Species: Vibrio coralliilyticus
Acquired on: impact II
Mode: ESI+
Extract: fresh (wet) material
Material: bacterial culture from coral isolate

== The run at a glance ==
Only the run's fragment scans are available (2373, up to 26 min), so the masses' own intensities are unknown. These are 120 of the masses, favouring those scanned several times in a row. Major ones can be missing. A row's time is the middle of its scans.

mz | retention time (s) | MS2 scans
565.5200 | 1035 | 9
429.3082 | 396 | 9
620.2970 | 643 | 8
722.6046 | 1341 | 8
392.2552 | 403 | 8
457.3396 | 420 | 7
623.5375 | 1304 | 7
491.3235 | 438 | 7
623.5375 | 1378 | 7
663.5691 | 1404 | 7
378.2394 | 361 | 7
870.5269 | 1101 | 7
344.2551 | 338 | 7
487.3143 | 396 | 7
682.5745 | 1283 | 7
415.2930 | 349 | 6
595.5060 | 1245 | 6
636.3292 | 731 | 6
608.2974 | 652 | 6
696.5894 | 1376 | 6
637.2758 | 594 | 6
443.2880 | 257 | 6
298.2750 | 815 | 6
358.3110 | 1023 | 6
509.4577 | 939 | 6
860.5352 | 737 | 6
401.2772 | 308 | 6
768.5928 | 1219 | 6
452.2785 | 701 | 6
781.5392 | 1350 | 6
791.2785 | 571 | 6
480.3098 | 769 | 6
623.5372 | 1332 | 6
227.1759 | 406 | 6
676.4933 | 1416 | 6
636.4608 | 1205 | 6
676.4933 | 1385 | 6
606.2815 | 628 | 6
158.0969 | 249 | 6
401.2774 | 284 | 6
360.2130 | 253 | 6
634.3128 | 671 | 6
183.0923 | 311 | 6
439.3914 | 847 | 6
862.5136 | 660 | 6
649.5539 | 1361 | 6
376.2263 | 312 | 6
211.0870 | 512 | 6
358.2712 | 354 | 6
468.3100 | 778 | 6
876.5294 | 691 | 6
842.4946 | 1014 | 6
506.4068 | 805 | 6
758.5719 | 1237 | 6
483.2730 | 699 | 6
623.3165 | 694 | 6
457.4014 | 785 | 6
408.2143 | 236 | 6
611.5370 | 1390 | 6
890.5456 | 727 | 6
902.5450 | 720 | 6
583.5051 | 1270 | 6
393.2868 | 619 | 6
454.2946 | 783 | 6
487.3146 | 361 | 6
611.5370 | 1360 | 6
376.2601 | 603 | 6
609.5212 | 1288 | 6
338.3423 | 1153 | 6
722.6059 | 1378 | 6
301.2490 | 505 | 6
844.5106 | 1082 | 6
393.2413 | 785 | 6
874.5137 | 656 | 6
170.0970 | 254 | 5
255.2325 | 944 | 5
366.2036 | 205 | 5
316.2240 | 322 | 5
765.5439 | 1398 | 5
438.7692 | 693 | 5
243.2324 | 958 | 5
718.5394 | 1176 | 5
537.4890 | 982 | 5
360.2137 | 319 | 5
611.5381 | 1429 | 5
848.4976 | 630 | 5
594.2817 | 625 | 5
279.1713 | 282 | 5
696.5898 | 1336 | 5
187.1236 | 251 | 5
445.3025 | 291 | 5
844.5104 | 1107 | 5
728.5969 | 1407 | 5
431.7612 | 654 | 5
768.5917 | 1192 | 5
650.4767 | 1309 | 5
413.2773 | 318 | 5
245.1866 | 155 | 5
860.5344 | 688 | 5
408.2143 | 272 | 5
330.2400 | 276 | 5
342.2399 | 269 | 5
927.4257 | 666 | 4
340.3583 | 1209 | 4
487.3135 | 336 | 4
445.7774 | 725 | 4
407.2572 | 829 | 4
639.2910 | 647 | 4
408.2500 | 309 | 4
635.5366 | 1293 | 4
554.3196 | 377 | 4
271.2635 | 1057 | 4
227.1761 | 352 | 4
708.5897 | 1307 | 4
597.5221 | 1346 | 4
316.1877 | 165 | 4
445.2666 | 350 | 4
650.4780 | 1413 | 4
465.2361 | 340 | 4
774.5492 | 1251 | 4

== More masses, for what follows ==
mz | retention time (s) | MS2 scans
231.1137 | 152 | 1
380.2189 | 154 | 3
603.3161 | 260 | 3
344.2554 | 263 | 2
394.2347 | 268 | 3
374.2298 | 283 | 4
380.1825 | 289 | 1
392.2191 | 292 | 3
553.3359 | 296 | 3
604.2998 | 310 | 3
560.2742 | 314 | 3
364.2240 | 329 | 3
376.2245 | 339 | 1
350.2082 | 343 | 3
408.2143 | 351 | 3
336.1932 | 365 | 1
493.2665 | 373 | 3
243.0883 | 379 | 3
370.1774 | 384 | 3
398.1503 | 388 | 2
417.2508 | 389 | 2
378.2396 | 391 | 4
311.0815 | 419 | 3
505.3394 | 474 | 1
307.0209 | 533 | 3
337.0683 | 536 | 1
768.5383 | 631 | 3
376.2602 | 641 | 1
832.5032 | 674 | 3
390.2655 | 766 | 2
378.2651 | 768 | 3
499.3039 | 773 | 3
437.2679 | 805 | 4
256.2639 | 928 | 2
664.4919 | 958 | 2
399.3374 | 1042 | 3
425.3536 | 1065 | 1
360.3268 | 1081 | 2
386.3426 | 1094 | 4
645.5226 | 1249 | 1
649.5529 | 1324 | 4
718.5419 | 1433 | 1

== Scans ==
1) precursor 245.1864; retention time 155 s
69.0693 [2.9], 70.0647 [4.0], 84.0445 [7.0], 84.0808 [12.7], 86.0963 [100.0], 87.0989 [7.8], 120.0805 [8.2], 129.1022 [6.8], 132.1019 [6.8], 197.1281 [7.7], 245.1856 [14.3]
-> [M+H]+ of Leucylleucine (C12H24N2O3); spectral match. CC(C)CC(N)C(=O)NC(CC(C)C)C(=O)O Ambiguous: H-Leu-Ile-OH (CCC(C)C(NC(=O)C(N)CC(C)C)C(=O)O) fits too. Belongs to Organic acids and derivatives / Carboxylic acids and derivatives.
Annotated peaks:
245.1856 = precursor
132.1019 = C6H14NO2+
129.1022 = C6H13N2O+
120.0805 = C8H10N+
86.0963 = C5H12N+
84.0808 = C5H10N+
70.0647 = C4H8N+

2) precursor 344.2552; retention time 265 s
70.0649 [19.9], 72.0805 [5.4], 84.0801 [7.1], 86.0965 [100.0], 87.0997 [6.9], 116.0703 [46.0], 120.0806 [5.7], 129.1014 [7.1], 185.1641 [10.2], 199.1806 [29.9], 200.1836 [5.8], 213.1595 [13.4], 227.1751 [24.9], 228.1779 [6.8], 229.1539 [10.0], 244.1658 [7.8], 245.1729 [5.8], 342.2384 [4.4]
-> [M+H]+ of C17H33N3O4; a weak lead is Leu-Ile-Val, CCC(C)C(NC(=O)C(N)CC(C)C)C(=O)NC(C(=O)O)C(C)C or something close to it. Confidence 0.51.
Annotated peaks:
244.1658 = C11H22N3O3+
229.1539 = C11H21N2O3+
227.1751 = C12H23N2O2+
213.1595 = C11H21N2O2+
199.1806 = C11H23N2O+
185.1641 = C10H21N2O+
129.1014 = C6H13N2O+
120.0806 = C8H10N+
116.0703 = C5H10NO2+
86.0965 = C5H12N+
84.0801 = C5H10N+
72.0805 = C4H10N+
70.0649 = C4H8N+

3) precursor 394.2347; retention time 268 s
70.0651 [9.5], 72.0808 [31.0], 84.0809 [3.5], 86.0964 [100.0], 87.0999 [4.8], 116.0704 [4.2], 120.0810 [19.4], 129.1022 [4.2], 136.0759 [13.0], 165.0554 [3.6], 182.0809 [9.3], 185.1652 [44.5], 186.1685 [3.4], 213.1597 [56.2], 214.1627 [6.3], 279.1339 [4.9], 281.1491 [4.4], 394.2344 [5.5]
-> [M+H]+ of C20H31N3O5; a weak lead is Leu-Val-Tyr, CC(C)CC(N)C(=O)NC(C(=O)NC(Cc1ccc(O)cc1)C(=O)O)C(C)C or something close to it. Confidence 0.52. Likely class: Polypeptides.
Possible structures for C20H31N3O5 [M+H]+ (probability):
0.41 Leu-Val-Tyr, CC(C)CC(N)C(=O)NC(C(=O)NC(Cc1ccc(O)cc1)C(=O)O)C(C)C
0.12 Ile-Val-Tyr, CCC(C)C(N)C(=O)NC(C(=O)NC(Cc1ccc(O)cc1)C(=O)O)C(C)C
0.47 something else
Annotated peaks:
394.2344 = precursor
281.1491 = C14H21N2O4+
279.1339 = C14H19N2O4+
213.1597 = C11H21N2O2+
185.1652 = C10H21N2O+
182.0809 = C9H12NO3+
136.0759 = C8H10NO+
129.1022 = C6H13N2O+
120.0810 = C8H10N+
116.0704 = C5H10NO2+
86.0964 = C5H12N+
72.0808 = C4H10N+
70.0651 = C4H8N+

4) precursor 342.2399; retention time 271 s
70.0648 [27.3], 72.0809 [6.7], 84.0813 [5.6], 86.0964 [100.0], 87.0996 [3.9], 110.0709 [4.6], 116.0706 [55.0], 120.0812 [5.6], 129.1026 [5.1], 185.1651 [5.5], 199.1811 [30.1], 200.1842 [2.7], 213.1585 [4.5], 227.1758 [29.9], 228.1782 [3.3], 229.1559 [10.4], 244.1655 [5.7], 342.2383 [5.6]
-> [M+H]+ of C17H31N3O4; a weak lead is Ile-Ile-Pro, CCC(C)C(N)C(=O)NC(C(=O)N1CCCC1C(=O)O)C(C)CC or something close to it. Confidence 0.52. Likely class: Carboxylic acids and derivatives.
Possible structures for C17H31N3O4 [M+H]+ (probability):
0.25 Ile-Ile-Pro, CCC(C)C(N)C(=O)NC(C(=O)N1CCCC1C(=O)O)C(C)CC
0.08 Ile-Leu-Pro, CCC(C)C(N)C(=O)NC(CC(C)C)C(=O)N1CCCC1C(=O)O
0.05 Leu-Ile-Pro, CCC(C)C(NC(=O)C(N)CC(C)C)C(=O)N1CCCC1C(=O)O
0.05 Leu-Leu-Pro, CC(C)CC(N)C(=O)NC(CC(C)C)C(=O)N1CCCC1C(=O)O
0.57 something else
Annotated peaks:
342.2383 = precursor
244.1655 = C11H22N3O3+ (C6H10O lost)
227.1758 = C12H23N2O2+
199.1811 = C11H23N2O+
185.1651 = C10H21N2O+
129.1026 = C6H13N2O+
120.0812 = C8H10N+
116.0706 = C5H10NO2+
110.0709 = C5H8N3+
86.0964 = C5H12N+
84.0813 = C5H10N+
72.0809 = C4H10N+
70.0648 = C4H8N+

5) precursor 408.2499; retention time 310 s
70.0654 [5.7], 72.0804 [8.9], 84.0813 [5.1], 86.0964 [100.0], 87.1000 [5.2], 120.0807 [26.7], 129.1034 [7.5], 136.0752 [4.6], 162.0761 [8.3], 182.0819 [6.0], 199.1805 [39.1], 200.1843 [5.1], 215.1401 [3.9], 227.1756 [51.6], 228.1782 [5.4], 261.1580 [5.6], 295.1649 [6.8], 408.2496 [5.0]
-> Likely Leu-Leu-Tyr, CC(C)CC(N)C(=O)NC(CC(C)C)C(=O)NC(Cc1ccc(O)cc1)C(=O)O or a close isomer (C21H33N3O5, [M+H]+). Confidence 0.87.
Possible structures for C21H33N3O5 [M+H]+ (probability):
0.07 Leu-Leu-Tyr, CC(C)CC(N)C(=O)NC(CC(C)C)C(=O)NC(Cc1ccc(O)cc1)C(=O)O
0.05 Leu-Ile-Tyr, CCC(C)C(NC(=O)C(N)CC(C)C)C(=O)NC(Cc1ccc(O)cc1)C(=O)O
0.03 Ile-Leu-Tyr, CCC(C)C(N)C(=O)NC(CC(C)C)C(=O)NC(Cc1ccc(O)cc1)C(=O)O
0.85 something else
Annotated peaks:
408.2496 = precursor
295.1649 = C15H23N2O4+
227.1756 = C12H23N2O2+
199.1805 = C11H23N2O+
182.0819 = C9H12NO3+
162.0761 = C6H12NO4+
136.0752 = C8H10NO+
120.0807 = C8H10N+
86.0964 = C5H12N+
84.0813 = C5H10N+
72.0804 = C4H10N+
70.0654 = C4H8N+

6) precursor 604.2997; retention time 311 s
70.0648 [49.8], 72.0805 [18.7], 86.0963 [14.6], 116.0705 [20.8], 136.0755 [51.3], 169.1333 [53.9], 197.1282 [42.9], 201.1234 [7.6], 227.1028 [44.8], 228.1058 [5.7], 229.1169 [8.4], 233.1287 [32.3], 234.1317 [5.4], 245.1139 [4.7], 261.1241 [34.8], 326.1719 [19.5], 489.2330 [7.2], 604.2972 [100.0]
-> Likely beta-casochemotide-1, CC(C)C(NC(=O)C1CCCN1C(=O)C(N)Cc1ccc(O)cc1)C(=O)NC(CCC(=O)O)C(=O)N1CCCC1C(=O)O or a close isomer (C29H41N5O9, [M+H]+). Confidence 0.75. Likely class: Polypeptides.
Annotated peaks:
604.2972 = precursor
489.2330 = C24H33N4O7+
261.1241 = C14H17N2O3+
245.1139 = C10H17N2O5+
233.1287 = C13H17N2O2+
229.1169 = C8H15N5O3+•
227.1028 = C10H15N2O4+
201.1234 = C9H17N2O3+
197.1282 = C10H17N2O2+
169.1333 = C9H17N2O+
136.0755 = C8H10NO+
116.0705 = C5H10NO2+
86.0963 = C5H12N+
72.0805 = C4H10N+
70.0648 = C4H8N+

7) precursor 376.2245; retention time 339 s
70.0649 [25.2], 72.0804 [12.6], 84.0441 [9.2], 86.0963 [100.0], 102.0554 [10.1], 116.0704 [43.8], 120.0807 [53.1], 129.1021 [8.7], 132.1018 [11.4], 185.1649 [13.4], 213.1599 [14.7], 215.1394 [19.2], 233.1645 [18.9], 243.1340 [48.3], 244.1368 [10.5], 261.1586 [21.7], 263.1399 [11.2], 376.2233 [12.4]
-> [M+H]+ of C20H29N3O4; a weak lead is Leu-Phe-Pro, CC(C)CC(N)C(=O)NC(Cc1ccccc1)C(=O)N1CCCC1C(=O)O or something close to it. Confidence 0.52.
Possible structures for C20H29N3O4 [M+H]+ (probability):
0.24 Leu-Phe-Pro, CC(C)CC(N)C(=O)NC(Cc1ccccc1)C(=O)N1CCCC1C(=O)O
0.09 Ile-Phe-Pro, CCC(C)C(N)C(=O)NC(Cc1ccccc1)C(=O)N1CCCC1C(=O)O
0.04 Phe-Leu-Pro, CC(C)CC(NC(=O)C(N)Cc1ccccc1)C(=O)N1CCCC1C(=O)O
0.04 Phe-Ile-Pro, CCC(C)C(NC(=O)C(N)Cc1ccccc1)C(=O)N1CCCC1C(=O)O
0.59 something else
Annotated peaks:
376.2233 = precursor
263.1399 = C14H19N2O3+
261.1586 = C15H21N2O2+
243.1340 = C11H19N2O4+
233.1645 = C14H21N2O+
215.1394 = C10H19N2O3+
213.1599 = C11H21N2O2+
185.1649 = C10H21N2O+
132.1018 = C6H14NO2+
129.1021 = C6H13N2O+
120.0807 = C8H10N+
116.0704 = C5H10NO2+
102.0554 = C4H8NO2+
86.0963 = C5H12N+
84.0441 = C4H6NO+
72.0804 = C4H10N+
70.0649 = C4H8N+

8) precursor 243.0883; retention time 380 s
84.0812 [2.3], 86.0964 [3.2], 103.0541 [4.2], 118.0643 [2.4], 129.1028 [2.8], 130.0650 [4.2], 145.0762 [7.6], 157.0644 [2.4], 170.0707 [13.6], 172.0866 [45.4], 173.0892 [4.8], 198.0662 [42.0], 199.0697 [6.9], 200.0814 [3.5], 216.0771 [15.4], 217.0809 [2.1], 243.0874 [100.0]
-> lumichrome, C12H10N4O2, [M+H]+, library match (level 2). SMILES Cc1cc2nc3[nH]c(=O)[nH]c(=O)c3nc2cc1C. (Organoheterocyclic compounds / Pteridines and derivatives).
Annotated peaks:
243.0874 = precursor
216.0771 = C11H10N3O2+ (HCN lost)
200.0814 = C11H10N3O+ (HNCO lost)
198.0662 = C11H8N3O+ (CH3NO lost)
172.0866 = C10H10N3+ (C2HNO2 lost)
170.0707 = C10H8N3+ (C2H3NO2 lost)
145.0762 = C9H9N2+ (C3H2N2O2 lost)
130.0650 = C9H8N+
118.0643 = C8H8N+
103.0541 = C8H7+

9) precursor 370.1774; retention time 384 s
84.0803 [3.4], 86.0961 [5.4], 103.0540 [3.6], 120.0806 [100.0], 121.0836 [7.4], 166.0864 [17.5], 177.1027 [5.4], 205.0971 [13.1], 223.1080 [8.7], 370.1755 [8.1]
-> Likely Phe-Gly-Phe, NC(Cc1ccccc1)C(=O)NCC(=O)NC(Cc1ccccc1)C(=O)O or a close isomer (C20H23N3O4, [M+H]+). Confidence 0.77.
Annotated peaks:
370.1755 = precursor
223.1080 = C11H15N2O3+
205.0971 = C11H13N2O2+
177.1027 = C10H13N2O+
166.0864 = C9H12NO2+
120.0806 = C8H10N+
86.0961 = C5H12N+

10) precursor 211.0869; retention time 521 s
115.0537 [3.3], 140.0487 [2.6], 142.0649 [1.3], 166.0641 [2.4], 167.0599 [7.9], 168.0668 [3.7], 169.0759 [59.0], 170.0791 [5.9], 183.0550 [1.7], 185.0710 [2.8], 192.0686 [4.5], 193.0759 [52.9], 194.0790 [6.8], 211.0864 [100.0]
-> C13H10N2O, seen as [M+H]+. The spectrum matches 1-acetyl beta carboline, CC(=O)c1nccc2c1[nH]c1ccccc12 (MSI level 2). (Alkaloids and derivatives / Harmala alkaloids).
Annotated peaks:
211.0864 = precursor
193.0759 = C13H9N2+ (H2O lost)
185.0710 = C11H9N2O+ (C2H2 lost)
169.0759 = C11H9N2+ (C2H2O lost)
167.0599 = C11H7N2+ (C2H4O lost)
166.0641 = C12H8N+ (CH3NO lost)

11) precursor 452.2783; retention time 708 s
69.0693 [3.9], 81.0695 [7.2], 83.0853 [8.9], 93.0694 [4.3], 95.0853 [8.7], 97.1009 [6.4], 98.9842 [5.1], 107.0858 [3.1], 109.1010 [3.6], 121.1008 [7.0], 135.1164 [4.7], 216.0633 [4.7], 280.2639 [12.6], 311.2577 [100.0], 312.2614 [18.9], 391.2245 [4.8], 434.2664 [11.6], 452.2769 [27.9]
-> LPE 16:1, C21H42NO7P, [M+H]+; lysophosphatidylethanolamine by its class-specific fragments.
Annotated peaks:
452.2769 = precursor
434.2664 = C21H41NO6P+ (H2O lost)
391.2245 = C19H36O6P+ (C2H7NO lost)
311.2577 = C19H35O3+
280.2639 = C18H34NO+
216.0633 = C5H15NO6P+
135.1164 = C10H15+
121.1008 = C9H13+
98.9842 = H4O4P+
97.1009 = C7H13+
95.0853 = C7H11+
93.0694 = C7H9+
83.0853 = C6H11+
81.0695 = C6H9+

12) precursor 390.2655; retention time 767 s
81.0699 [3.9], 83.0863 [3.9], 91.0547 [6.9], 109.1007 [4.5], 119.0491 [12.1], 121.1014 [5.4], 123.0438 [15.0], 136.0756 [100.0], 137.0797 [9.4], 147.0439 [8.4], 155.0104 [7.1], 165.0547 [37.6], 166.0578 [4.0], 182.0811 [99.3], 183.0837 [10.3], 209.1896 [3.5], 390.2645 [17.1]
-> A weak lead: FA 14:1 amide of tyrosine, C23H35NO4, [M+H]+. Confidence 0.66.
Annotated peaks:
390.2645 = precursor
182.0811 = C9H12NO3+
165.0547 = C9H9O3+
147.0439 = C9H7O2+
136.0756 = C8H10NO+
123.0438 = C7H7O2+
121.1014 = C9H13+
119.0491 = C8H7O+
109.1007 = C8H13+
91.0547 = C7H7+

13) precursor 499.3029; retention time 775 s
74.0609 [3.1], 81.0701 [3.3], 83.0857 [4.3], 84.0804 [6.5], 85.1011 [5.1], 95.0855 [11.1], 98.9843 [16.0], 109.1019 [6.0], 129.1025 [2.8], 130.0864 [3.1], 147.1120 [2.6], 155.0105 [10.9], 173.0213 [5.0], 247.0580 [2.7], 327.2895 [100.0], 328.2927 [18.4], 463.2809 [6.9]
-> A weak lead: LPG 17:0, C23H47O9P, [M+H]+. Confidence 0.68.
Annotated peaks:
463.2809 = C23H44O7P+ (2 H2O lost)
327.2895 = C20H39O3+
173.0213 = C3H10O6P+
155.0105 = C3H8O5P+
109.1019 = C8H13+
98.9843 = H4O4P+
95.0855 = C7H11+
85.1011 = C6H13+
83.0857 = C6H11+

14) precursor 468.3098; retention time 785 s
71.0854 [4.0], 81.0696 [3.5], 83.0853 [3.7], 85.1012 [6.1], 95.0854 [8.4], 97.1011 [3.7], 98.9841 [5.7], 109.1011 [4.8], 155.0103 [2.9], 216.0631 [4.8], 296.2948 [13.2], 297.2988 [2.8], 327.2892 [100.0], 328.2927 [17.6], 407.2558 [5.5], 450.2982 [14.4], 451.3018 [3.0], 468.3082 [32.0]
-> LPE 17:0, C22H46NO7P, [M+H]+; lysophosphatidylethanolamine by its class-specific fragments. The spectrum gives chain length, not branching or attachment site.
Annotated peaks:
468.3082 = precursor
450.2982 = C22H45NO6P+ (H2O lost)
407.2558 = C20H40O6P+ (C2H7NO lost)
327.2892 = C20H39O3+
296.2948 = C19H38NO+
216.0631 = C5H15NO6P+
109.1011 = C8H13+
98.9841 = H4O4P+
95.0854 = C7H11+
85.1012 = C6H13+
71.0854 = C5H11+

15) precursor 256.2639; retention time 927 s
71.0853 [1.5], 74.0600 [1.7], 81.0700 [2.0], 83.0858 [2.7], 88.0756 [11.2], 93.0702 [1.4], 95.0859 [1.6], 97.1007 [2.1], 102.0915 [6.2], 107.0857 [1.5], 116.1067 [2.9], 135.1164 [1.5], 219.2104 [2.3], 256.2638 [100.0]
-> C16H33NO, [M+H]+: Palmitamide or an isomer (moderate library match). CCCCCCCCCCCCCCCC(N)=O Lipid shorthand: FA 16:0 amide. Chain isomers are possible. Belongs to Fatty Acyls.
Annotated peaks:
256.2638 = precursor
116.1067 = C6H14NO+
107.0857 = C8H11+
102.0915 = C5H12NO+
97.1007 = C7H13+
95.0859 = C7H11+
93.0702 = C7H9+
88.0756 = C4H10NO+
83.0858 = C6H11+
81.0700 = C6H9+
74.0600 = C3H8NO+
71.0853 = C5H11+

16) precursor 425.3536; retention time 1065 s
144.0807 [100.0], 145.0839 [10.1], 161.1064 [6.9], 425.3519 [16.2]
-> A weak lead: FA 18:1 amide of tryptamine, C28H44N2O, [M+H]+. Confidence 0.53.
Annotated peaks:
425.3519 = precursor
161.1064 = C10H13N2+
144.0807 = C10H10N+

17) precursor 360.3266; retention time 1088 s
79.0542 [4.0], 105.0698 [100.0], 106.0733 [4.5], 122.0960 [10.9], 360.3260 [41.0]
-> Likely C16 0 N-Acyl 2-phenylethylamine, CCCCCCCCCCCCCCCC(=O)NCCc1ccccc1 or a close isomer (C24H41NO, [M+H]+). Confidence 0.80. Likely class: Fatty Acyls.
Annotated peaks:
360.3260 = precursor
122.0960 = C8H12N+
105.0698 = C8H9+

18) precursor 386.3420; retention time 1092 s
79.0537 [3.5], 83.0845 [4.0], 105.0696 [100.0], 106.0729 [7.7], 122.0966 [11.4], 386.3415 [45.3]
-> A weak lead: FA 18:1 amide of phenethylamine, C26H43NO, [M+H]+. Confidence 0.66.
Annotated peaks:
386.3415 = precursor
122.0966 = C8H12N+
105.0696 = C8H9+
83.0845 = C6H11+

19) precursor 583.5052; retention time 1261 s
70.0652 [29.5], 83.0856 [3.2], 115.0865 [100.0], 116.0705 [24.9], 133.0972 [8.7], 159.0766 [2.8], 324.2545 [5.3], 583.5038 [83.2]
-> [M+H]+ of C34H66N2O5; a weak lead is CCCCCCCCCCCCCCC(=O)OC(CCCCCC)CCCCCCC(=O)NC(CCCN)C(=O)O or something close to it. Confidence 0.53. Likely class: Carboxylic acids and derivatives.
Possible structures for C34H66N2O5 [M+H]+ (probability):
0.15 CCCCCCCCCCCCCCC(=O)OC(CCCCCC)CCCCCCC(=O)NC(CCCN)C(=O)O
0.05 CCCCCCCCCCCC(CC(=O)NC(CCCN)C(=O)O)OC(=O)CCCCCCCCCCCC(C)C (in silico)
0.80 something else
Annotated peaks:
583.5038 = precursor
133.0972 = C5H13N2O2+
116.0705 = C5H10NO2+
115.0865 = C5H11N2O+
70.0652 = C4H8N+

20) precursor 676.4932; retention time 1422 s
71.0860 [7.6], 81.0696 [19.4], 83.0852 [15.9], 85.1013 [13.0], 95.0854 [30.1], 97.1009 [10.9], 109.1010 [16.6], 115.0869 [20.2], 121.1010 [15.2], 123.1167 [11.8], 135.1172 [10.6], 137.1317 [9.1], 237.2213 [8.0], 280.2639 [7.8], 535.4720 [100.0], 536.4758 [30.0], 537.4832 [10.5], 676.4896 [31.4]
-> Fragments are those of a phosphatidylethanolamine. Mass fits PE 31:1, C36H70NO8P, as [M+H]+. Only the total of carbons and double bonds is known.
Annotated peaks:
676.4896 = precursor
535.4720 = C34H63O4+
280.2639 = C18H34NO+
237.2213 = C16H29O+
137.1317 = C10H17+
135.1172 = C10H15+
123.1167 = C9H15+
121.1010 = C9H13+
109.1010 = C8H13+
97.1009 = C7H13+
95.0854 = C7H11+
85.1013 = C6H13+
83.0852 = C6H11+
81.0696 = C6H9+
71.0860 = C5H11+

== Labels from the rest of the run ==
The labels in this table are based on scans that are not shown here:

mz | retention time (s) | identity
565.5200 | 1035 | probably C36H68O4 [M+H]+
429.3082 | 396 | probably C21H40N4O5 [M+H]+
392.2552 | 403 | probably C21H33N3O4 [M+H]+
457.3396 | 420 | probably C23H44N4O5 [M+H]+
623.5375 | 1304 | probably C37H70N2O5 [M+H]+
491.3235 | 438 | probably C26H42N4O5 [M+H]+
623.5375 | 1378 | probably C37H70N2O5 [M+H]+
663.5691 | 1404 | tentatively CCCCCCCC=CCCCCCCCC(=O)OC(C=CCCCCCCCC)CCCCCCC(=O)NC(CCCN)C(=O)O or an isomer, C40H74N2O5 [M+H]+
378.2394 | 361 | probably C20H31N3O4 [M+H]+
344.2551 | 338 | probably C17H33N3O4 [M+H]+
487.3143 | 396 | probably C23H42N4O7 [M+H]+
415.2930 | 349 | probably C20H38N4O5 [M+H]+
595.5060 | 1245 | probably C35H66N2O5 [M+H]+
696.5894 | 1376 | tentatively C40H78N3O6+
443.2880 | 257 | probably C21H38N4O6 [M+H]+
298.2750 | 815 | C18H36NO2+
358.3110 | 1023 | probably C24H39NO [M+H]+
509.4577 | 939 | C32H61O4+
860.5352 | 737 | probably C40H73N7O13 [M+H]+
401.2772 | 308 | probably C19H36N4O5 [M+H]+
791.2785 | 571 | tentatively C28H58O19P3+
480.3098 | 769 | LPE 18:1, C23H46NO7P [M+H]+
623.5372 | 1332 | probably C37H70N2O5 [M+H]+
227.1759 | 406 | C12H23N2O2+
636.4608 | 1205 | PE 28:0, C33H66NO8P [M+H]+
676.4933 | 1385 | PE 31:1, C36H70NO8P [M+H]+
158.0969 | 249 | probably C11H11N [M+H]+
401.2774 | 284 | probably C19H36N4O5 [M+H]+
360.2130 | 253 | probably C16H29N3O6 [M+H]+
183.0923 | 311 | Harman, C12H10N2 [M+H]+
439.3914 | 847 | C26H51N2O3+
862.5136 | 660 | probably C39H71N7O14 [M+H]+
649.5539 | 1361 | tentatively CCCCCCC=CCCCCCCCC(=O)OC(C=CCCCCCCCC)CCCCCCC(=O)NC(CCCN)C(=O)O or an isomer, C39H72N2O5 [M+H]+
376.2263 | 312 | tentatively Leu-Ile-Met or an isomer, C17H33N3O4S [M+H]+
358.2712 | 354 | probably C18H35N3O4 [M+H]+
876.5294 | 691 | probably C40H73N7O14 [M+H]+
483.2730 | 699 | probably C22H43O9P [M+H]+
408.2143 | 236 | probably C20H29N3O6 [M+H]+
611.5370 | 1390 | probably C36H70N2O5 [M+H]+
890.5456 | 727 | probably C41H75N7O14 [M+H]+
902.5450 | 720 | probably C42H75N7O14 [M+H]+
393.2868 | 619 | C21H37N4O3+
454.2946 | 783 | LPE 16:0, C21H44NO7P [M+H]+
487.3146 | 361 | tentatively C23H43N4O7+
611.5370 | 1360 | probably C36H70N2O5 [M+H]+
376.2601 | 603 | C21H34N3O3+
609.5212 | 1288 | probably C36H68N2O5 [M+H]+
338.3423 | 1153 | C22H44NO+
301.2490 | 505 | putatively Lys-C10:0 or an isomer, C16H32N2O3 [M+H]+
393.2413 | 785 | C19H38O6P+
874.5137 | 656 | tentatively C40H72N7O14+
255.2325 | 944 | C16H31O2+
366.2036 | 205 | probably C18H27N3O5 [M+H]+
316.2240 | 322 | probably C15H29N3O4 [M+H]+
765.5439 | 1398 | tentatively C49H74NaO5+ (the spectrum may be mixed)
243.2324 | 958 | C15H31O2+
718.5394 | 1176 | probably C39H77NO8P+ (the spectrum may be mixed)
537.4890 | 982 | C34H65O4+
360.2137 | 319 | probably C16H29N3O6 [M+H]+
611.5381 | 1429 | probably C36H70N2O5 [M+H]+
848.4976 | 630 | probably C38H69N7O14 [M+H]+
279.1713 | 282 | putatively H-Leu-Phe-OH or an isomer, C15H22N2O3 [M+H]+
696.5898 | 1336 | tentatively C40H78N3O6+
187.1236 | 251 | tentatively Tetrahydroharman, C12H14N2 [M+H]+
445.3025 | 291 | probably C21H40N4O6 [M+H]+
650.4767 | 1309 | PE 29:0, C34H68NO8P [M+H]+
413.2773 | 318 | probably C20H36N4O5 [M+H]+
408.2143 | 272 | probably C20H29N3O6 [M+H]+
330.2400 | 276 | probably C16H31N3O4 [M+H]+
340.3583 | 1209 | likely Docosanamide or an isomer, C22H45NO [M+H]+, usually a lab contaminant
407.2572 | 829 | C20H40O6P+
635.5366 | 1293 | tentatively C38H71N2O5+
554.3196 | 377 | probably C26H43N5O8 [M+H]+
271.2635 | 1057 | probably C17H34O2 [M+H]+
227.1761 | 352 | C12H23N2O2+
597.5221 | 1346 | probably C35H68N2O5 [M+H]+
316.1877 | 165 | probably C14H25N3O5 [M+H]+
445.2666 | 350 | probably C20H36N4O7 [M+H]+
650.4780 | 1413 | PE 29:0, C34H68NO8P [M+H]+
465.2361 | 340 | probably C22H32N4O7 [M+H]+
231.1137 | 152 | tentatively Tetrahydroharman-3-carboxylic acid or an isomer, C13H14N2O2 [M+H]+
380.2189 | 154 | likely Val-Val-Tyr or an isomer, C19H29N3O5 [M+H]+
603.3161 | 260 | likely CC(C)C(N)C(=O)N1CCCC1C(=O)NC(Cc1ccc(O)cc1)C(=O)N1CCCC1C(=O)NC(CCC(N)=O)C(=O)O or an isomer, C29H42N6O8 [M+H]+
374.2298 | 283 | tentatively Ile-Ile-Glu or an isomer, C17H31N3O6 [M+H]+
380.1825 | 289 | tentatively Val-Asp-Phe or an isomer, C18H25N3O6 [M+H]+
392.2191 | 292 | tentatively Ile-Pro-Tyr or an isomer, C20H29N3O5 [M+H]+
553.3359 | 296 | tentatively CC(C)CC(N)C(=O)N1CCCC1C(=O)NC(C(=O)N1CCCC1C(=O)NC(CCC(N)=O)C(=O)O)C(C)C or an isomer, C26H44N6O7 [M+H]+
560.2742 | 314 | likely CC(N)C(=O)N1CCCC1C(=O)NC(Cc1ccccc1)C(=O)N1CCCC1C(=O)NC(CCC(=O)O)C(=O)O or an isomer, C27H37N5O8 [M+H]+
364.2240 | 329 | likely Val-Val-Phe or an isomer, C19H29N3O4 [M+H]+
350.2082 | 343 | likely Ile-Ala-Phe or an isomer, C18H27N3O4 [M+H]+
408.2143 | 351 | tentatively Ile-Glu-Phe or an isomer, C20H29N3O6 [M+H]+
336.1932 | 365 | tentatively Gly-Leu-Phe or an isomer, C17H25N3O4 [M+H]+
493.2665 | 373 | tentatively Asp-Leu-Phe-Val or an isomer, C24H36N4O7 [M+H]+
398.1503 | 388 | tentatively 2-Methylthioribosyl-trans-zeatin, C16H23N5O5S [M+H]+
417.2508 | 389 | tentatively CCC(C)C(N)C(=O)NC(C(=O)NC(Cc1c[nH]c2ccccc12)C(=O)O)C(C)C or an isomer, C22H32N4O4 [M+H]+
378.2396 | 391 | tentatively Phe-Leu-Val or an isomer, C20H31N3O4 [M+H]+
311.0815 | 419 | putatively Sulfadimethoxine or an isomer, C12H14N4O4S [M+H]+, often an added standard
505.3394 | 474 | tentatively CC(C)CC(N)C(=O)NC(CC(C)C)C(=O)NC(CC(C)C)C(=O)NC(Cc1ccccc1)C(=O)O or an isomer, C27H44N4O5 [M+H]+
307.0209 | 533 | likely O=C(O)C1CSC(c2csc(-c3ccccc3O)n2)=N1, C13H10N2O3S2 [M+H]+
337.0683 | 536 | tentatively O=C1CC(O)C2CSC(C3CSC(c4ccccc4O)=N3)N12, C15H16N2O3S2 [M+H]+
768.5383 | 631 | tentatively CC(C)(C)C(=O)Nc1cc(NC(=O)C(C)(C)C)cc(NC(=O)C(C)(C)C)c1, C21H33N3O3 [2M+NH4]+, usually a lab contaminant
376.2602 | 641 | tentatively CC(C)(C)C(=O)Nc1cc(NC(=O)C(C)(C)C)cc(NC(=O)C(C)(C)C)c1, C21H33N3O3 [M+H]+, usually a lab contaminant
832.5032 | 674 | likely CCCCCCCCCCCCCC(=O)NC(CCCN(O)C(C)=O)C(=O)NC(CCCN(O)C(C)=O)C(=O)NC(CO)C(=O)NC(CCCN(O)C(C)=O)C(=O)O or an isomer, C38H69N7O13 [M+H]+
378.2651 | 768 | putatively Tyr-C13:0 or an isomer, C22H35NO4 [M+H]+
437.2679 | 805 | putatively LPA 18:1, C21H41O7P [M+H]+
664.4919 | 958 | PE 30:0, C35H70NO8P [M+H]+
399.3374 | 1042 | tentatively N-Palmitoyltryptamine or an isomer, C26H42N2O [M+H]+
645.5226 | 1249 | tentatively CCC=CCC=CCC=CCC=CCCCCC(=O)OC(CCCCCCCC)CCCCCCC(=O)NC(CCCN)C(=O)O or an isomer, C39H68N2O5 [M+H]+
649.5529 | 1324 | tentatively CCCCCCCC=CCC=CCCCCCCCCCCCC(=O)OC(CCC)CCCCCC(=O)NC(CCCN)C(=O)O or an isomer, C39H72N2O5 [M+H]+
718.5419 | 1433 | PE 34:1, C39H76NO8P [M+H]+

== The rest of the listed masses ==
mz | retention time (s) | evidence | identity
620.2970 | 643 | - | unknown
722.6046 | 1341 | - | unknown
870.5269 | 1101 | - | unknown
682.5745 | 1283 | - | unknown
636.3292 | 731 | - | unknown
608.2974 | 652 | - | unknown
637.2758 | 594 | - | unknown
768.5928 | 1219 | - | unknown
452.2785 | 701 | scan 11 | LPE 16:1, C21H42NO7P [M+H]+
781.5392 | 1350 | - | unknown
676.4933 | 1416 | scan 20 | PE 31:1, C36H70NO8P [M+H]+
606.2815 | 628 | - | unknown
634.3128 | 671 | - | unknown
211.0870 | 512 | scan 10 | putatively 1-acetyl beta carboline, C13H10N2O [M+H]+
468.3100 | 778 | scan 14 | LPE 17:0, C22H46NO7P [M+H]+
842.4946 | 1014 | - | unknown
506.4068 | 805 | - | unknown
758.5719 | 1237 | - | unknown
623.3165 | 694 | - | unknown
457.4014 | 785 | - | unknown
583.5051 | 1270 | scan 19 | tentatively CCCCCCCCCCCCCCC(=O)OC(CCCCCC)CCCCCCC(=O)NC(CCCN)C(=O)O or an isomer, C34H66N2O5 [M+H]+
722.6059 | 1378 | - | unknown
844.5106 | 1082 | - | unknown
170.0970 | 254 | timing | probably [M+H-NH3]+ of the molecule that gives 187.1236 (tentatively Tetrahydroharman)
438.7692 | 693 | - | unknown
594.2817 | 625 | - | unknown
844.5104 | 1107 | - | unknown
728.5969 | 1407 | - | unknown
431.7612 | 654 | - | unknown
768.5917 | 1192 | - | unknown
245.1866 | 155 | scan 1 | putatively Leucylleucine or an isomer, C12H24N2O3 [M+H]+
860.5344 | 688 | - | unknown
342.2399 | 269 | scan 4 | tentatively Ile-Ile-Pro or an isomer, C17H31N3O4 [M+H]+
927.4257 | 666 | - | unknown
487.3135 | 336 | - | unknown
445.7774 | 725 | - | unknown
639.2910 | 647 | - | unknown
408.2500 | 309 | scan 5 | likely Leu-Leu-Tyr or an isomer, C21H33N3O5 [M+H]+
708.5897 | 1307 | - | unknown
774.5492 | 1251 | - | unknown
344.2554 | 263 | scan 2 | tentatively Leu-Ile-Val or an isomer, C17H33N3O4 [M+H]+
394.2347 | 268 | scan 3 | tentatively Leu-Val-Tyr or an isomer, C20H31N3O5 [M+H]+
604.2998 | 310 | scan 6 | likely beta-casochemotide-1 or an isomer, C29H41N5O9 [M+H]+
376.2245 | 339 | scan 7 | tentatively Leu-Phe-Pro or an isomer, C20H29N3O4 [M+H]+
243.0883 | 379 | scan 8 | putatively lumichrome, C12H10N4O2 [M+H]+
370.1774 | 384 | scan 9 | likely Phe-Gly-Phe or an isomer, C20H23N3O4 [M+H]+
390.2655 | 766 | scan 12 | tentatively FA 14:1 amide of tyrosine, C23H35NO4 [M+H]+
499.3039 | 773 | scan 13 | tentatively LPG 17:0, C23H47O9P [M+H]+
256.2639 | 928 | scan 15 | tentatively Palmitamide or an isomer, C16H33NO [M+H]+, usually a lab contaminant
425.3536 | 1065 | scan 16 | tentatively FA 18:1 amide of tryptamine, C28H44N2O [M+H]+
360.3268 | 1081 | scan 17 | likely C16 0 N-Acyl 2-phenylethylamine or an isomer, C24H41NO [M+H]+
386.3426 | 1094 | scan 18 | tentatively FA 18:1 amide of phenethylamine, C26H43NO [M+H]+

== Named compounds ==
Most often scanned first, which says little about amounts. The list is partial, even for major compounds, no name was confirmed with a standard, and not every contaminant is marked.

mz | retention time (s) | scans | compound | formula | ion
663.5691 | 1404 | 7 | tentatively CCCCCCCC=CCCCCCCCC(=O)OC(C=CCCCCCCCC)CCCCCCC(=O)NC(CCCN)C(=O)O or an isomer | C40H74N2O5 | [M+H]+
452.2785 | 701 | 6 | LPE 16:1 | C21H42NO7P | [M+H]+
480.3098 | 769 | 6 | LPE 18:1 | C23H46NO7P | [M+H]+
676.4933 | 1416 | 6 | PE 31:1 | C36H70NO8P | [M+H]+
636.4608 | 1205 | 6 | PE 28:0 | C33H66NO8P | [M+H]+
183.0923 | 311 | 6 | Harman | C12H10N2 | [M+H]+
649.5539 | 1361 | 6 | tentatively CCCCCCC=CCCCCCCCC(=O)OC(C=CCCCCCCCC)CCCCCCC(=O)NC(CCCN)C(=O)O or an isomer | C39H72N2O5 | [M+H]+
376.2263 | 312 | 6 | tentatively Leu-Ile-Met or an isomer | C17H33N3O4S | [M+H]+
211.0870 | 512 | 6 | putatively 1-acetyl beta carboline | C13H10N2O | [M+H]+
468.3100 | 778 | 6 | LPE 17:0 | C22H46NO7P | [M+H]+
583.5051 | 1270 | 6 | tentatively CCCCCCCCCCCCCCC(=O)OC(CCCCCC)CCCCCCC(=O)NC(CCCN)C(=O)O or an isomer | C34H66N2O5 | [M+H]+
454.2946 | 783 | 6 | LPE 16:0 | C21H44NO7P | [M+H]+
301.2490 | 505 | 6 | putatively Lys-C10:0 or an isomer | C16H32N2O3 | [M+H]+
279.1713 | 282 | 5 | putatively H-Leu-Phe-OH or an isomer | C15H22N2O3 | [M+H]+
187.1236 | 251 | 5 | tentatively Tetrahydroharman | C12H14N2 | [M+H]+
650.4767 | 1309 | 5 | PE 29:0 | C34H68NO8P | [M+H]+
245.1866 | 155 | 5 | putatively Leucylleucine or an isomer | C12H24N2O3 | [M+H]+
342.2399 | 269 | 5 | tentatively Ile-Ile-Pro or an isomer | C17H31N3O4 | [M+H]+
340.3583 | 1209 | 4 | likely Docosanamide or an isomer, usually a lab contaminant | C22H45NO | [M+H]+
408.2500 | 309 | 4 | likely Leu-Leu-Tyr or an isomer | C21H33N3O5 | [M+H]+
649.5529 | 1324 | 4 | tentatively CCCCCCCC=CCC=CCCCCCCCCCCCC(=O)OC(CCC)CCCCCC(=O)NC(CCCN)C(=O)O or an isomer | C39H72N2O5 | [M+H]+
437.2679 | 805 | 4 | putatively LPA 18:1 | C21H41O7P | [M+H]+
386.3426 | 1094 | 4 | tentatively FA 18:1 amide of phenethylamine | C26H43NO | [M+H]+
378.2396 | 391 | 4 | tentatively Phe-Leu-Val or an isomer | C20H31N3O4 | [M+H]+
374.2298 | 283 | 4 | tentatively Ile-Ile-Glu or an isomer | C17H31N3O6 | [M+H]+
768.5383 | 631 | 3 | tentatively CC(C)(C)C(=O)Nc1cc(NC(=O)C(C)(C)C)cc(NC(=O)C(C)(C)C)c1, usually a lab contaminant | C21H33N3O3 | [2M+NH4]+
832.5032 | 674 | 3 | likely CCCCCCCCCCCCCC(=O)NC(CCCN(O)C(C)=O)C(=O)NC(CCCN(O)C(C)=O)C(=O)NC(CO)C(=O)NC(CCCN(O)C(C)=O)C(=O)O or an isomer | C38H69N7O13 | [M+H]+
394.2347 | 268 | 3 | tentatively Leu-Val-Tyr or an isomer | C20H31N3O5 | [M+H]+
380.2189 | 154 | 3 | likely Val-Val-Tyr or an isomer | C19H29N3O5 | [M+H]+
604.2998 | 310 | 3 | likely beta-casochemotide-1 or an isomer | C29H41N5O9 | [M+H]+
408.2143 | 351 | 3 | tentatively Ile-Glu-Phe or an isomer | C20H29N3O6 | [M+H]+
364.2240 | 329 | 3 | likely Val-Val-Phe or an isomer | C19H29N3O4 | [M+H]+
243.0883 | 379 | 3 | putatively lumichrome | C12H10N4O2 | [M+H]+
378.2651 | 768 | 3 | putatively Tyr-C13:0 or an isomer | C22H35NO4 | [M+H]+
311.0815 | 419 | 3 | putatively Sulfadimethoxine or an isomer, often an added standard | C12H14N4O4S | [M+H]+
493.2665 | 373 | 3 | tentatively Asp-Leu-Phe-Val or an isomer | C24H36N4O7 | [M+H]+
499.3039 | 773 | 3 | tentatively LPG 17:0 | C23H47O9P | [M+H]+
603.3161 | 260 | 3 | likely CC(C)C(N)C(=O)N1CCCC1C(=O)NC(Cc1ccc(O)cc1)C(=O)N1CCCC1C(=O)NC(CCC(N)=O)C(=O)O or an isomer | C29H42N6O8 | [M+H]+
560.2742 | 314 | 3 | likely CC(N)C(=O)N1CCCC1C(=O)NC(Cc1ccccc1)C(=O)N1CCCC1C(=O)NC(CCC(=O)O)C(=O)O or an isomer | C27H37N5O8 | [M+H]+
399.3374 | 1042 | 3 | tentatively N-Palmitoyltryptamine or an isomer | C26H42N2O | [M+H]+
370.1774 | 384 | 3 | likely Phe-Gly-Phe or an isomer | C20H23N3O4 | [M+H]+
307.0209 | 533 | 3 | likely O=C(O)C1CSC(c2csc(-c3ccccc3O)n2)=N1 | C13H10N2O3S2 | [M+H]+
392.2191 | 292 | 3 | tentatively Ile-Pro-Tyr or an isomer | C20H29N3O5 | [M+H]+
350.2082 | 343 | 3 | likely Ile-Ala-Phe or an isomer | C18H27N3O4 | [M+H]+
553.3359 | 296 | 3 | tentatively CC(C)CC(N)C(=O)N1CCCC1C(=O)NC(C(=O)N1CCCC1C(=O)NC(CCC(N)=O)C(=O)O)C(C)C or an isomer | C26H44N6O7 | [M+H]+
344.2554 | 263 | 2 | tentatively Leu-Ile-Val or an isomer | C17H33N3O4 | [M+H]+
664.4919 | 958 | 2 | PE 30:0 | C35H70NO8P | [M+H]+
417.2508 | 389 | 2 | tentatively CCC(C)C(N)C(=O)NC(C(=O)NC(Cc1c[nH]c2ccccc12)C(=O)O)C(C)C or an isomer | C22H32N4O4 | [M+H]+
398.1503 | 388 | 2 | tentatively 2-Methylthioribosyl-trans-zeatin | C16H23N5O5S | [M+H]+
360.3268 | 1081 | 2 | likely C16 0 N-Acyl 2-phenylethylamine or an isomer | C24H41NO | [M+H]+
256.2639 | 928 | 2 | tentatively Palmitamide or an isomer, usually a lab contaminant | C16H33NO | [M+H]+
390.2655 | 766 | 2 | tentatively FA 14:1 amide of tyrosine | C23H35NO4 | [M+H]+
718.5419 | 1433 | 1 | PE 34:1 | C39H76NO8P | [M+H]+
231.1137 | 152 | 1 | tentatively Tetrahydroharman-3-carboxylic acid or an isomer | C13H14N2O2 | [M+H]+
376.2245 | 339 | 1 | tentatively Leu-Phe-Pro or an isomer | C20H29N3O4 | [M+H]+
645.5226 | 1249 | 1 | tentatively CCC=CCC=CCC=CCC=CCCCCC(=O)OC(CCCCCCCC)CCCCCCC(=O)NC(CCCN)C(=O)O or an isomer | C39H68N2O5 | [M+H]+
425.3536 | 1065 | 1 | tentatively FA 18:1 amide of tryptamine | C28H44N2O | [M+H]+
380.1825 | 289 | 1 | tentatively Val-Asp-Phe or an isomer | C18H25N3O6 | [M+H]+
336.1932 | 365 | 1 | tentatively Gly-Leu-Phe or an isomer | C17H25N3O4 | [M+H]+
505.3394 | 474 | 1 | tentatively CC(C)CC(N)C(=O)NC(CC(C)C)C(=O)NC(CC(C)C)C(=O)NC(Cc1ccccc1)C(=O)O or an isomer | C27H44N4O5 | [M+H]+
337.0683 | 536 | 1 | tentatively O=C1CC(O)C2CSC(C3CSC(c4ccccc4O)=N3)N12 | C15H16N2O3S2 | [M+H]+